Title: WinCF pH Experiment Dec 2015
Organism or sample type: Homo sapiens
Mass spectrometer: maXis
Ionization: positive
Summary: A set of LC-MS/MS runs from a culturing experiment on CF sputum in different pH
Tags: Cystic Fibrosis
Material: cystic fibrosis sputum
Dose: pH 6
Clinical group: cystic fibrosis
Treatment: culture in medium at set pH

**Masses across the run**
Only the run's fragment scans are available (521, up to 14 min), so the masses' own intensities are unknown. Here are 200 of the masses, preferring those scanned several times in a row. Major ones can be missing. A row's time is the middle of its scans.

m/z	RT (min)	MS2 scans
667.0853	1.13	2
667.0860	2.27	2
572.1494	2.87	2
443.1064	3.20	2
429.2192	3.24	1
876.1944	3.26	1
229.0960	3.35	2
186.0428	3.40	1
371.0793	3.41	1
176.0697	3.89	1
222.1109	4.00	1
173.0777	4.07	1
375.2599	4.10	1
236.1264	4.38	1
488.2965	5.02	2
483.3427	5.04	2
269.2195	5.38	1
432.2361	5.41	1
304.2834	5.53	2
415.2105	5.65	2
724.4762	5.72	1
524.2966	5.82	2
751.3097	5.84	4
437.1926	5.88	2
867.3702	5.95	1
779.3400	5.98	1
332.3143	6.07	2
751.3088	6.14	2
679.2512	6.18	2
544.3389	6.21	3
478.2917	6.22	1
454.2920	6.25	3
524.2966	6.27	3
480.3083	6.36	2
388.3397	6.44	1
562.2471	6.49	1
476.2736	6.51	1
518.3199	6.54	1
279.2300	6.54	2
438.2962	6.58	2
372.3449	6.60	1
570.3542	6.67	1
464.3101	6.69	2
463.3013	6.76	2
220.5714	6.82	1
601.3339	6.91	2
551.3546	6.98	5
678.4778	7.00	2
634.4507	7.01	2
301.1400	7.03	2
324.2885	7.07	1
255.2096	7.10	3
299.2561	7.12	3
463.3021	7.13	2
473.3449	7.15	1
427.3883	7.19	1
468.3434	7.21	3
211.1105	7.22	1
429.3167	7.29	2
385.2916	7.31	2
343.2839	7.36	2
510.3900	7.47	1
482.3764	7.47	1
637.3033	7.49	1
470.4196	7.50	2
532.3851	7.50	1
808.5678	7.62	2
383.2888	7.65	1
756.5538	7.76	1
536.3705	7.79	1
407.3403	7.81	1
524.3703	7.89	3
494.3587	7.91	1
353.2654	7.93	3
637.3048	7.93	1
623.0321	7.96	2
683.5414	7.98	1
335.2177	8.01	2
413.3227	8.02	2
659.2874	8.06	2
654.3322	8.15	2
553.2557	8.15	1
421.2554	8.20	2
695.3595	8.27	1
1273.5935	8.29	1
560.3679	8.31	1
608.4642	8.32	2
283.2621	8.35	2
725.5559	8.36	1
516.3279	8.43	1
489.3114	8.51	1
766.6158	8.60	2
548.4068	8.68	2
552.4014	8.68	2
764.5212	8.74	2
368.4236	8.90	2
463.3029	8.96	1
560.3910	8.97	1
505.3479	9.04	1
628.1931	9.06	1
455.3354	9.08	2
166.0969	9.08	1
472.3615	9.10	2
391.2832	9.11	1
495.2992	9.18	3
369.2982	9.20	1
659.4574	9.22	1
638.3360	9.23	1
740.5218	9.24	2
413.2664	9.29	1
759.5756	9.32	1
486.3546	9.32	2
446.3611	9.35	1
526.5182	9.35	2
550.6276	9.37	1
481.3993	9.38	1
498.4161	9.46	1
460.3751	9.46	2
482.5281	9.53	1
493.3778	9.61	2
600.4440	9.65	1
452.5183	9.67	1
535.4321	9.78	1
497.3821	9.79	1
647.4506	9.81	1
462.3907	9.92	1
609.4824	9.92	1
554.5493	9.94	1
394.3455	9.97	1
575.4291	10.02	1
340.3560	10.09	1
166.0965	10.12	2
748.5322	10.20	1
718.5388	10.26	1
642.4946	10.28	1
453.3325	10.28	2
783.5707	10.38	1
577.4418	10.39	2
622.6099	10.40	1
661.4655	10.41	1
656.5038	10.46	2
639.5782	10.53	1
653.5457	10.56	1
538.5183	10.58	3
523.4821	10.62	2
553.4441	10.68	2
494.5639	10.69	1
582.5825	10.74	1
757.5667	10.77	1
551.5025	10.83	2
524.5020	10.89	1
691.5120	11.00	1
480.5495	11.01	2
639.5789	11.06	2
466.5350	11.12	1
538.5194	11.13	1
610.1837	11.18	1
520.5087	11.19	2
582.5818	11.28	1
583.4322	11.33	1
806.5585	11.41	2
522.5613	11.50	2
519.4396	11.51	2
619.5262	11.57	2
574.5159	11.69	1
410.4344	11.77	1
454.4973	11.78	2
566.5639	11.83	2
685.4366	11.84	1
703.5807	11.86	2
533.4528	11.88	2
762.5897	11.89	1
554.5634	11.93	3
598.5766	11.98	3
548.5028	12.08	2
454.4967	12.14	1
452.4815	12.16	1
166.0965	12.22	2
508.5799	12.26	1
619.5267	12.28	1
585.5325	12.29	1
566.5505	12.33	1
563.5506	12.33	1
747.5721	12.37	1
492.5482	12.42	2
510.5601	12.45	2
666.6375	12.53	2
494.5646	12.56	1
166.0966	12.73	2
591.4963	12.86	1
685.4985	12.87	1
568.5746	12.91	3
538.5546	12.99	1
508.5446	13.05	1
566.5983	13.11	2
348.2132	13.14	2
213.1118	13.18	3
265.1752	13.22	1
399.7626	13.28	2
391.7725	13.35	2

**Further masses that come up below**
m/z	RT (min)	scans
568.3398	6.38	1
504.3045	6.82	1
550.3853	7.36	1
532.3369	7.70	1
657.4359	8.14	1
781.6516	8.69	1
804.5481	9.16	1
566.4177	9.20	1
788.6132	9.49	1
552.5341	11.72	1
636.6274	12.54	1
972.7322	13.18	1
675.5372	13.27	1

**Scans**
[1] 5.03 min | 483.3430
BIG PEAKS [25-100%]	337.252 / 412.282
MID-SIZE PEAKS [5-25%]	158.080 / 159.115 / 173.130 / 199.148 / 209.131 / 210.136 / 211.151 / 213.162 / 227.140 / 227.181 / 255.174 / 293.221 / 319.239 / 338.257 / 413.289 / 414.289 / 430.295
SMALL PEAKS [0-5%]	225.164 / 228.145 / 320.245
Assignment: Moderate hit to glycocholic acid, C1CC(O)CC2CC(O)C3C(CC(O)C4(C)C(C(C)CCC(=O)NCC(=O)O)CCC34)C12C; C26H43NO6 as [M+NH4]+. The formula is firmer than the structure.
Peaks:
- 158.080: C7H12NO3+
- 199.148: C15H19+
- 209.131: C16H17+
- 213.162: C16H21+
- 225.164: C17H21+
- 227.140: C11H19N2O3+
- 255.174: C18H23O+
- 293.221: C17H29N2O2+
- 319.239: C24H31+
- 337.252: C24H33O+
- 412.282: C26H38NO3+
- 413.289: C23H41O6+ (C3H6N2 lost)
- 430.295: C26H40NO4+ (2 H2O + NH3 lost)

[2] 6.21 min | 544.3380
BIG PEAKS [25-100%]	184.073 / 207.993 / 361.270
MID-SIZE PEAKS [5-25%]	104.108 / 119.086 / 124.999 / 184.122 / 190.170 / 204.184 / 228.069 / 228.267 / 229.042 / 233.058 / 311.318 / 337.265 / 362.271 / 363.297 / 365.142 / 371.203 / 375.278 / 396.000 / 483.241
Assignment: Level 3: LPC 20:4 | C28H50NO7P | [M+H]+. Double-bond position and branching are not determined.
Peaks:
- 119.086: C9H11+
- 124.999: C2H6O4P+
- 184.073: C5H15NO4P+
- 228.267: C15H34N+
- 233.058: C16H9O2+
- 361.270: C23H37O3+

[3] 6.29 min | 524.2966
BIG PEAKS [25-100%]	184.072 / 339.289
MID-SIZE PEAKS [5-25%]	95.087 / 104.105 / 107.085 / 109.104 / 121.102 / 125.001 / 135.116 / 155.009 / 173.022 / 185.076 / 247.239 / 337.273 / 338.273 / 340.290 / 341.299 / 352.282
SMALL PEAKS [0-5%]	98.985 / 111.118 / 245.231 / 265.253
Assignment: Lipid LPS 18:1 (C24H46NO9P, [M+H]+); chains and positions are not fixed.
Peaks:
- 98.985: H4O4P+
- 107.085: C8H11+
- 121.102: C9H13+
- 135.116: C10H15+
- 155.009: C3H8O5P+
- 184.072: C5H15NO4P+
- 247.239: C18H31+
- 265.253: C18H33O+
- 337.273: C21H37O3+
- 339.289: C21H39O3+
- 352.282: C21H38NO3+

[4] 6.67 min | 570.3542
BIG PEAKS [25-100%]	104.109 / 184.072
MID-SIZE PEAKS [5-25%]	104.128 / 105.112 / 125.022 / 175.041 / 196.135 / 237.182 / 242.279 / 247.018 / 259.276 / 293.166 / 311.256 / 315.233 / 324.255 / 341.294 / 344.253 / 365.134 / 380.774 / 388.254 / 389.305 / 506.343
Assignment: A weak lead: LPC 22:5, C30H52NO7P, [M+H]+.
Peaks:
- 125.022: C6H5O3+
- 184.072: C5H15NO4P+
- 311.256: C19H35O3+
- 389.305: C25H41O3+

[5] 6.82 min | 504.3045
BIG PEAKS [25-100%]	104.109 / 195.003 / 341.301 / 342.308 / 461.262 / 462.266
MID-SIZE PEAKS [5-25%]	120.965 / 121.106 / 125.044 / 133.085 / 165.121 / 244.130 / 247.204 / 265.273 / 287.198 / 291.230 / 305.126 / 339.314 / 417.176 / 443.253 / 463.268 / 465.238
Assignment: Probably LPE 18:0, C23H48NO7P, as [M+Na]+.

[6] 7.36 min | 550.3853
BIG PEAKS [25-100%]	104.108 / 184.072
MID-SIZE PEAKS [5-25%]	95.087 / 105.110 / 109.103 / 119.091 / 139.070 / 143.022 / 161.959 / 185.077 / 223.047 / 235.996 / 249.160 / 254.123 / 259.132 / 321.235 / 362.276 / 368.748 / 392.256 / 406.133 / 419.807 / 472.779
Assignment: Fragments are those of a lysophosphatidylcholine. Mass fits LPC 20:1, C28H56NO7P, as [M+H]+. Double-bond position and branching are not determined.
Peaks:
- 161.959: C3HNO5P+
- 184.072: C5H15NO4P+
- 249.160: C12H26O3P+
- 259.132: C16H19O3+
- 392.256: C19H39NO5P+

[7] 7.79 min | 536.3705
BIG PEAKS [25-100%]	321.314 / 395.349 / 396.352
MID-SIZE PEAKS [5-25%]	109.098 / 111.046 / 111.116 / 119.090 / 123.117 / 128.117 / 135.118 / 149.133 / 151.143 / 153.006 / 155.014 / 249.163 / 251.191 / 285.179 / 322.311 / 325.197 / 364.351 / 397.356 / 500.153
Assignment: Lipid: LPE 22:1 (C27H54NO7P, [M+H]+).
Peaks:
- 111.116: C8H15+
- 123.117: C9H15+
- 149.133: C11H17+
- 249.163: C19H21+
- 321.314: C22H41O+
- 322.311: C21H40NO+
- 395.349: C25H47O3+

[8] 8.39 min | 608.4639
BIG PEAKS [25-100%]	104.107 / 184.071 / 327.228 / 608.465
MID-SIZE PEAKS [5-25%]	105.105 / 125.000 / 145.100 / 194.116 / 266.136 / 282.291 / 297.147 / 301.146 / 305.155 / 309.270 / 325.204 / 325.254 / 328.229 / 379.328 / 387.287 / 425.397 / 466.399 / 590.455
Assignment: LPC 24:0, C32H66NO7P, [M+H]+; lysophosphatidylcholine by its class-specific fragments. Branching and the place of the chain on the backbone are not determined.
Peaks:
- 104.107: C5H14NO+
- 125.000: C2H6O4P+
- 145.100: C11H13+
- 194.116: C11H16NO2+
- 266.136: C14H20NO4+
- 425.397: C27H53O3+
- 466.399: C25H57NO4P+
- 590.455: C32H65NO6P+ (H2O lost)
- 608.465: precursor

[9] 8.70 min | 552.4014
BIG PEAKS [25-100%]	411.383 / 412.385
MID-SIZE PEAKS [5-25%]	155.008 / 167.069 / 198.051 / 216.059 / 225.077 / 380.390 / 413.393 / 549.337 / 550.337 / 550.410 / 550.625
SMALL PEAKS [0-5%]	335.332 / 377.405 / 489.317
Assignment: [M+H]+ of LPE 23:0, C28H58NO7P (rule-based lipid annotation). The spectrum gives chain length, not branching or attachment site.
Peaks:
- 167.069: C9H11O3+
- 198.051: C5H13NO5P+
- 335.332: C23H43O+
- 411.383: C26H51O3+

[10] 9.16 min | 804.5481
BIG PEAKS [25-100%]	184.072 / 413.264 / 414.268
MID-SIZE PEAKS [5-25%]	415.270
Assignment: [M+H]+ of PC 38:7, C46H78NO8P (rule-based lipid annotation).
Peaks:
- 184.072: C5H15NO4P+

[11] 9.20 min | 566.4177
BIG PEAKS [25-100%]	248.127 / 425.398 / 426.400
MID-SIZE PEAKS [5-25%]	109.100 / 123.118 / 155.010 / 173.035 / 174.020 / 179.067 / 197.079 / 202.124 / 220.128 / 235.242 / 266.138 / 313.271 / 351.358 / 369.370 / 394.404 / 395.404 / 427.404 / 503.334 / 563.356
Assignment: Fragments are those of a lysophosphatidylethanolamine. Mass fits LPE 24:0, C29H60NO7P, as [M+H]+. Branching and the place of the chain on the backbone are not determined.
Peaks:
- 109.100: C8H13+
- 155.010: C3H8O5P+
- 173.035: C7H10O3P+
- 197.079: C10H13O4+
- 235.242: C17H31+
- 248.127: C14H18NO3+
- 266.138: C14H20NO4+
- 313.271: C19H37O3+
- 369.370: C24H49O2+
- 394.404: C26H52NO+
- 425.398: C27H53O3+

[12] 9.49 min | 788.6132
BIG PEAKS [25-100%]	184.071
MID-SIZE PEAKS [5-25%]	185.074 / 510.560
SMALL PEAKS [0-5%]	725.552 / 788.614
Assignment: PC 36:1, C44H86NO8P, [M+H]+; phosphatidylcholine by its class-specific fragments. Sum composition; the individual chains are not resolved.
Peaks:
- 184.071: C5H15NO4P+
- 510.560: C34H72NO+
- 788.614: precursor

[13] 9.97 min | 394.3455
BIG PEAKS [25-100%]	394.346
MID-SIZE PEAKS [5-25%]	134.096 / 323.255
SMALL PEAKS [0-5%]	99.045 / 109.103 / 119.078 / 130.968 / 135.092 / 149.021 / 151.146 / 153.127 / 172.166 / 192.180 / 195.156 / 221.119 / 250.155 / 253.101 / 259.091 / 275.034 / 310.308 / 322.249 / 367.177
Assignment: Likely DODPA, CC(C)(C)CC(C)(C)c1ccc(Nc2ccc(C(C)(C)CC(C)(C)C)cc2)cc1 (C28H43N, [M+H]+).

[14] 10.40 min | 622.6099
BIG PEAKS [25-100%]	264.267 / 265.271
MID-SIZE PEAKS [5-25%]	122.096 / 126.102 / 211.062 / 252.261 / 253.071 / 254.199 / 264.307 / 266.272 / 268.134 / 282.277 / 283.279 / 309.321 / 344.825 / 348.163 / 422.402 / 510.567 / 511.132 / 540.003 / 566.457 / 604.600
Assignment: Cer 18:1;O2/22:0, C40H79NO3, [M+H]+; ceramide by its class-specific fragments.
Peaks:
- 122.096: C8H12N+
- 264.267: C18H34N+
- 282.277: C18H36NO+
- 604.600: C40H78NO2+ (H2O lost)

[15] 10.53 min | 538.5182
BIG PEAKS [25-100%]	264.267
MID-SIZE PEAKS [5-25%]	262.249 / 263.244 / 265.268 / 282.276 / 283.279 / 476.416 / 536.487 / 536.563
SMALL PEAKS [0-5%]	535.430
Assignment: [M+H]+ of Cer 18:1;O2/16:0, C34H67NO3 (rule-based lipid annotation).
Peaks:
- 264.267: C18H34N+

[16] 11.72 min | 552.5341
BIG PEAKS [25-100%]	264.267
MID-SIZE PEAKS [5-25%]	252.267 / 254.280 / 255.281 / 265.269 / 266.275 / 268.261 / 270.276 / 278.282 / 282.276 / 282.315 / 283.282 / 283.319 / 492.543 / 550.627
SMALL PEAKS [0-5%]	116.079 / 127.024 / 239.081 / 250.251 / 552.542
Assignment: Lipid: Cer 18:1;O2/17:0 (C35H69NO3, [M+H]+). Double-bond positions are not determined.
Peaks:
- 250.251: C17H32N+
- 252.267: C17H34N+
- 264.267: C18H34N+
- 268.261: C17H34NO+
- 270.276: C17H36NO+
- 278.282: C19H36N+
- 282.315: C19H40N+

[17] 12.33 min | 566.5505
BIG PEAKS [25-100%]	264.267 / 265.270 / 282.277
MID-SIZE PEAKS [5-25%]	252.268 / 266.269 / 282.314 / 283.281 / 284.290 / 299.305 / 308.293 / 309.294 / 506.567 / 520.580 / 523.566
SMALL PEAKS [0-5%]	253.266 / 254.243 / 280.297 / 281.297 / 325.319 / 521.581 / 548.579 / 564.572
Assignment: Cer 18:1;O2/18:0, C36H71NO3, [M+H]+; ceramide by its class-specific fragments. Double-bond positions are not determined.
Peaks:
- 252.268: C17H34N+
- 264.267: C18H34N+
- 280.297: C19H38N+
- 282.277: C18H36NO+
- 282.314: C19H40N+
- 308.293: C20H38NO+

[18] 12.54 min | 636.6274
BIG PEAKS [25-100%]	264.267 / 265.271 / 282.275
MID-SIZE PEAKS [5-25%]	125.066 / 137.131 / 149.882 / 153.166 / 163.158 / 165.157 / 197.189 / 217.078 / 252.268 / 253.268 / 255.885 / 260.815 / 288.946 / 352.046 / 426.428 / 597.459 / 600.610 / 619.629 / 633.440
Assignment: Lipid: Cer 18:1;O2/23:0 (C41H81NO3, [M+H]+). Double-bond positions are not determined.
Peaks:
- 137.131: C10H17+
- 197.189: C13H25O+
- 252.268: C17H34N+
- 264.267: C18H34N+
- 426.428: C27H56NO2+

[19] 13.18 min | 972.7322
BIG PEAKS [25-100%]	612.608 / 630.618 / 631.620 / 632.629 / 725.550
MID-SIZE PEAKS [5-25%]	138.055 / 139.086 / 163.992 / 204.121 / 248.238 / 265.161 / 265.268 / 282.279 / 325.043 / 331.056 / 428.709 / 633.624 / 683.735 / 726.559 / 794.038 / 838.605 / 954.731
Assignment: Probably Hex2Cer 42:2;O2, C54H101NO13, as [M+H]+.
Peaks:
- 138.055: C7H8NO2+
- 204.121: C9H18NO4+
- 248.238: C17H30N+
- 282.279: C18H36NO+
- 325.043: C13H11NO9+•
- 612.608: C42H78NO+
- 630.618: C42H80NO2+
- 632.629: C42H82NO2+
- 725.550: C42H77O9+
- 726.559: C42H78O9+•

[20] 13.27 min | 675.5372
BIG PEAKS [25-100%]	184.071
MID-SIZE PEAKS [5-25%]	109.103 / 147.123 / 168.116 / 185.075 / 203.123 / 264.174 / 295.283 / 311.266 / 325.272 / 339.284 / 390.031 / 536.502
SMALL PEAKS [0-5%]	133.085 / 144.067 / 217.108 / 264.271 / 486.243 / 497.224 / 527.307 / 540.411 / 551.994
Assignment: sphingomyelin; SM 32:1;O2; C37H75N2O6P; [M+H]+.
Peaks:
- 184.071: C5H15NO4P+
- 264.174: C19H22N+
- 311.266: C18H35N2O2+
- 325.272: C20H37O3+
- 536.502: C34H66NO3+

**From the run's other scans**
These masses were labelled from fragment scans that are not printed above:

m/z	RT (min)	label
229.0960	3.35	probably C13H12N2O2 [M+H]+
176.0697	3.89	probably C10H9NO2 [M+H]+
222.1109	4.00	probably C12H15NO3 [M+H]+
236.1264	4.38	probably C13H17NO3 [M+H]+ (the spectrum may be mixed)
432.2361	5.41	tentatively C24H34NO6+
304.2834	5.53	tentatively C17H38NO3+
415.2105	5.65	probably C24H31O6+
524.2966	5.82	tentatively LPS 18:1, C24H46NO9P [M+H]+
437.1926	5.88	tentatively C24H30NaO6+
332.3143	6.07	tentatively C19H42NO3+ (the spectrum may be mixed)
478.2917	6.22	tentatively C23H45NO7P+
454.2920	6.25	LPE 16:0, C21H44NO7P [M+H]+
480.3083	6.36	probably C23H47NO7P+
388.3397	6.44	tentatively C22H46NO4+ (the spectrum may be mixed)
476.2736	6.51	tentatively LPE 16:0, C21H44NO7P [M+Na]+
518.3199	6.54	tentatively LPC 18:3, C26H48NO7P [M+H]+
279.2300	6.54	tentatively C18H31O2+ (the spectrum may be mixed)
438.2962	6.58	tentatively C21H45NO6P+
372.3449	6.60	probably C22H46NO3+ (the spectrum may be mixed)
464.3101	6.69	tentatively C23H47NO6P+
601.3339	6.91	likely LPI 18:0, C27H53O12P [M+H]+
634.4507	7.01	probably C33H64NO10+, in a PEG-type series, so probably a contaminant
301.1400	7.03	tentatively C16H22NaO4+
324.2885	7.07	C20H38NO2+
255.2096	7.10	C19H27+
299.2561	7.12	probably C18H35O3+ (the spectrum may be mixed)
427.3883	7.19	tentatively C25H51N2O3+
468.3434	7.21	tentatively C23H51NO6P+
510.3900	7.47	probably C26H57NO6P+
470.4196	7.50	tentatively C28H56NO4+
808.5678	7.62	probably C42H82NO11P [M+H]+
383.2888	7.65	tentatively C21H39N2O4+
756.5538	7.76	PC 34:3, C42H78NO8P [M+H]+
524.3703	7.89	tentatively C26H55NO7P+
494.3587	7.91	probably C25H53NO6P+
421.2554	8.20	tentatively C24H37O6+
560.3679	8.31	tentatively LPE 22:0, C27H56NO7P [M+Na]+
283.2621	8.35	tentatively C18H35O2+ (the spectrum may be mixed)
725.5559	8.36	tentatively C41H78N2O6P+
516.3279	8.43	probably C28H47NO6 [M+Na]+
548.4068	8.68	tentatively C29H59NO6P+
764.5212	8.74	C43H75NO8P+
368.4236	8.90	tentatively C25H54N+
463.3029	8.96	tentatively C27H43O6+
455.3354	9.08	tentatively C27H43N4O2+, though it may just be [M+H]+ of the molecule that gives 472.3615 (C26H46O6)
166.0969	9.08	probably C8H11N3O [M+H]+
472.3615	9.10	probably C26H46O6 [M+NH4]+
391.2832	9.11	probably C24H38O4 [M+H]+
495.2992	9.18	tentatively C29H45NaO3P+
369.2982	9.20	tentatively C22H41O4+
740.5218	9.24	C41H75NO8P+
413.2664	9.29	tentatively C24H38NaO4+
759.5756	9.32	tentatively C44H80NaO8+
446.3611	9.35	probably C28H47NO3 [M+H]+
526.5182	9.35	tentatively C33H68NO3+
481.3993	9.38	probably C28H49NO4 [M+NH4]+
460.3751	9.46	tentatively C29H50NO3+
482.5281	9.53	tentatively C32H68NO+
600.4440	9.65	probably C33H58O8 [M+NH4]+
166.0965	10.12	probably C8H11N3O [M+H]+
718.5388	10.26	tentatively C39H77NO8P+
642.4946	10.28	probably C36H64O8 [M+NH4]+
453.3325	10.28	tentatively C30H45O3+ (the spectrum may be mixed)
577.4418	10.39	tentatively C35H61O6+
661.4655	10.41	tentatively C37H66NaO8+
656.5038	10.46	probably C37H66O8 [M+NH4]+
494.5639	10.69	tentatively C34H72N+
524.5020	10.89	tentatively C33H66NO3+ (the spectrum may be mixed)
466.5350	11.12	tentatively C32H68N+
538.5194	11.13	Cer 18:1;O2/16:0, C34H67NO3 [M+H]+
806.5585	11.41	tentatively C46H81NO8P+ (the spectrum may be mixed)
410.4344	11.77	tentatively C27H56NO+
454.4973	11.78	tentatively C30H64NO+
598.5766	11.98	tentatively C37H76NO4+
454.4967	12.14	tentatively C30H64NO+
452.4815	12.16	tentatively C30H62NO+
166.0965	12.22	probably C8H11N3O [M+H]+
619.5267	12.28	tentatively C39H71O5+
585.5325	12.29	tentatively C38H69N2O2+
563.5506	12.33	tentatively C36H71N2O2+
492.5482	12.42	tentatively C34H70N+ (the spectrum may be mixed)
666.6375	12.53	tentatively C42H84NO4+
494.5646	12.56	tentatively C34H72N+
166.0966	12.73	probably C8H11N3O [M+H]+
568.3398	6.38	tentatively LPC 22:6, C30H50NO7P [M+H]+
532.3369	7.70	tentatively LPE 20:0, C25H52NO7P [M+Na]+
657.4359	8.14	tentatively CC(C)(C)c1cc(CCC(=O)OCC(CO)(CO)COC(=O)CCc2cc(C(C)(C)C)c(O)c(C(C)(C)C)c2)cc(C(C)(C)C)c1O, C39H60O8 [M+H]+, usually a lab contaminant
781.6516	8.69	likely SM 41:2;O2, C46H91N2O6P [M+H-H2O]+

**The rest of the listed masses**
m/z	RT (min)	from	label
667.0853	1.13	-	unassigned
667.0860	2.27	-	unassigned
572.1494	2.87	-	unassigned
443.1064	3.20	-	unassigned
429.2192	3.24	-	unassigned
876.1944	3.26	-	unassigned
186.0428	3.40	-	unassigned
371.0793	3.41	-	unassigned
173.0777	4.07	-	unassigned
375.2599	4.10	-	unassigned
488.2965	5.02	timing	probably [M+Na]+ of the molecule that gives 483.3427 (tentatively glycocholic acid or an isomer)
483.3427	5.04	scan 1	tentatively glycocholic acid or an isomer, C26H43NO6 [M+NH4]+
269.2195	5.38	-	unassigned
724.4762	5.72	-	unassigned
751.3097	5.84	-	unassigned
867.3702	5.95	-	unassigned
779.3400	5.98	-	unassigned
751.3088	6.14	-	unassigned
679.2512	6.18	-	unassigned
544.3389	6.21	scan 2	LPC 20:4, C28H50NO7P [M+H]+
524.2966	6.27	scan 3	LPS 18:1, C24H46NO9P [M+H]+
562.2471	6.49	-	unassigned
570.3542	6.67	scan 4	tentatively LPC 22:5, C30H52NO7P [M+H]+
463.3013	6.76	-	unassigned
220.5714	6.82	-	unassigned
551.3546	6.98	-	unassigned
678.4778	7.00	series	likely a PEG-type polymer or detergent, one of a series 44.026 Da apart in neutral mass
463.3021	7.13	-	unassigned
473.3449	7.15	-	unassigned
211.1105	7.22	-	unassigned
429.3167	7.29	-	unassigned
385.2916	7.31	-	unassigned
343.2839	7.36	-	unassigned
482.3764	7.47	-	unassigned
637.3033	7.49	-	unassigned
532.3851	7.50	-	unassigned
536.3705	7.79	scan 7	LPE 22:1, C27H54NO7P [M+H]+
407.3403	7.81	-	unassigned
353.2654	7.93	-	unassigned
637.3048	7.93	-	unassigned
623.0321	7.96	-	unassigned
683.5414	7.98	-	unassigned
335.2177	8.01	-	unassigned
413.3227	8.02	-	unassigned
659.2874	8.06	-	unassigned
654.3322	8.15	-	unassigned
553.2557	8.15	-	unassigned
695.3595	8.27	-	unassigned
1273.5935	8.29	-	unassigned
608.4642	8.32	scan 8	LPC 24:0, C32H66NO7P [M+H]+
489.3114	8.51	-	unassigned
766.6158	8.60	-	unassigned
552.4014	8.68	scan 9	LPE 23:0, C28H58NO7P [M+H]+
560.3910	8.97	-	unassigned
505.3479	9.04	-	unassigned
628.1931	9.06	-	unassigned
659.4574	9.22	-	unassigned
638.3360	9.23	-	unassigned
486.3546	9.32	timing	probably [M+Na]+ of the molecule that gives 481.3993 (C28H49NO4)
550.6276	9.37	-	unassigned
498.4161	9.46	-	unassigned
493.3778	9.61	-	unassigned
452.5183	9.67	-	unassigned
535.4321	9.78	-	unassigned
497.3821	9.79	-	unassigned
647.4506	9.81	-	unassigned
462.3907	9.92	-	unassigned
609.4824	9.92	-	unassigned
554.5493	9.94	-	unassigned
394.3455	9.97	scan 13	likely DODPA, C28H43N [M+H]+, usually a lab contaminant
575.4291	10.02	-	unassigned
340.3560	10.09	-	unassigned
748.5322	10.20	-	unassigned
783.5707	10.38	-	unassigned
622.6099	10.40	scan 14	Cer 18:1;O2/22:0, C40H79NO3 [M+H]+
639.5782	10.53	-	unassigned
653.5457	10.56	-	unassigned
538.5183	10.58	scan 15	Cer 18:1;O2/16:0, C34H67NO3 [M+H]+
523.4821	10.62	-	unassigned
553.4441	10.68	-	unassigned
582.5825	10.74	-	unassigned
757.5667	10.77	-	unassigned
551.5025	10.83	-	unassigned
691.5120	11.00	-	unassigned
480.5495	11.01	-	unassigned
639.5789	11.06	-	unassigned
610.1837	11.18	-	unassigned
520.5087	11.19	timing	probably [M+H-H2O]+ of the molecule that gives 538.5194 (Cer 18:1;O2/16:0)
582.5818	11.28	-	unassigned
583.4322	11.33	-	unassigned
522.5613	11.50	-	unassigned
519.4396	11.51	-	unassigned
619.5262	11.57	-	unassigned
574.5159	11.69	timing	probably [M+Na]+ of the molecule that gives 552.5341 (Cer 18:1;O2/17:0)
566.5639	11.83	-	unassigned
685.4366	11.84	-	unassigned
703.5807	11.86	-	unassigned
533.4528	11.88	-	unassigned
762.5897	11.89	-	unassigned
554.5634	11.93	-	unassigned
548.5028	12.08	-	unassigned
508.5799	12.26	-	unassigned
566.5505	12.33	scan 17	Cer 18:1;O2/18:0, C36H71NO3 [M+H]+
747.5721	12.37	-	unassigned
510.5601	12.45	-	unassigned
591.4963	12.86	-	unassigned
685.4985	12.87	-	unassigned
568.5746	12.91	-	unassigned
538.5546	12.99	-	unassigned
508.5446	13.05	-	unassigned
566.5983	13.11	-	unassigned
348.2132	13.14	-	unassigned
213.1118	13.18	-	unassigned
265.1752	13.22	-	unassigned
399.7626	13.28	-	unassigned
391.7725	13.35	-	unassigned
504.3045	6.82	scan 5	likely LPE 18:0, C23H48NO7P [M+Na]+
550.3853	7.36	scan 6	LPC 20:1, C28H56NO7P [M+H]+
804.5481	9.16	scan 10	PC 38:7, C46H78NO8P [M+H]+
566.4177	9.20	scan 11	LPE 24:0, C29H60NO7P [M+H]+
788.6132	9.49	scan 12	PC 36:1, C44H86NO8P [M+H]+
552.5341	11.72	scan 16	Cer 18:1;O2/17:0, C35H69NO3 [M+H]+
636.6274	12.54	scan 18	Cer 18:1;O2/23:0, C41H81NO3 [M+H]+
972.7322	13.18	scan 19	likely Hex2Cer 42:2;O2, C54H101NO13 [M+H]+
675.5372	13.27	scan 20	SM 32:1;O2, C37H75N2O6P [M+H]+

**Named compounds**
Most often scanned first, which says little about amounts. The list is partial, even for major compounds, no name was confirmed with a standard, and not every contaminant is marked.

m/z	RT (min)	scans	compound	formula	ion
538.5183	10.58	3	Cer 18:1;O2/16:0	C34H67NO3	[M+H]+
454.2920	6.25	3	LPE 16:0	C21H44NO7P	[M+H]+
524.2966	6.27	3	LPS 18:1	C24H46NO9P	[M+H]+
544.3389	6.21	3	LPC 20:4	C28H50NO7P	[M+H]+
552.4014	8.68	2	LPE 23:0	C28H58NO7P	[M+H]+
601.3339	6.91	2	likely LPI 18:0	C27H53O12P	[M+H]+
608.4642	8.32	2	LPC 24:0	C32H66NO7P	[M+H]+
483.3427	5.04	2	tentatively glycocholic acid or an isomer	C26H43NO6	[M+NH4]+
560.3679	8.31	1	tentatively LPE 22:0	C27H56NO7P	[M+Na]+
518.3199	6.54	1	tentatively LPC 18:3	C26H48NO7P	[M+H]+
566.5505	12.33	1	Cer 18:1;O2/18:0	C36H71NO3	[M+H]+
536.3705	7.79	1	LPE 22:1	C27H54NO7P	[M+H]+
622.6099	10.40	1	Cer 18:1;O2/22:0	C40H79NO3	[M+H]+
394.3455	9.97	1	likely DODPA, usually a lab contaminant	C28H43N	[M+H]+
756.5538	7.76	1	PC 34:3	C42H78NO8P	[M+H]+
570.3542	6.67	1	tentatively LPC 22:5	C30H52NO7P	[M+H]+
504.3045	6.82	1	likely LPE 18:0	C23H48NO7P	[M+Na]+
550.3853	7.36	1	LPC 20:1	C28H56NO7P	[M+H]+
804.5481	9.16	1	PC 38:7	C46H78NO8P	[M+H]+
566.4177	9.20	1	LPE 24:0	C29H60NO7P	[M+H]+
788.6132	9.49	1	PC 36:1	C44H86NO8P	[M+H]+
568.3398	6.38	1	tentatively LPC 22:6	C30H50NO7P	[M+H]+
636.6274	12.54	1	Cer 18:1;O2/23:0	C41H81NO3	[M+H]+
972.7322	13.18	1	likely Hex2Cer 42:2;O2	C54H101NO13	[M+H]+
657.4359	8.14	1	tentatively CC(C)(C)c1cc(CCC(=O)OCC(CO)(CO)COC(=O)CCc2cc(C(C)(C)C)c(O)c(C(C)(C)C)c2)cc(C(C)(C)C)c1O, usually a lab contaminant	C39H60O8	[M+H]+
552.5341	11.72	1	Cer 18:1;O2/17:0	C35H69NO3	[M+H]+
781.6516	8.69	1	likely SM 41:2;O2	C46H91N2O6P	[M+H-H2O]+
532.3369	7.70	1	tentatively LPE 20:0	C25H52NO7P	[M+Na]+
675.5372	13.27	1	SM 32:1;O2	C37H75N2O6P	[M+H]+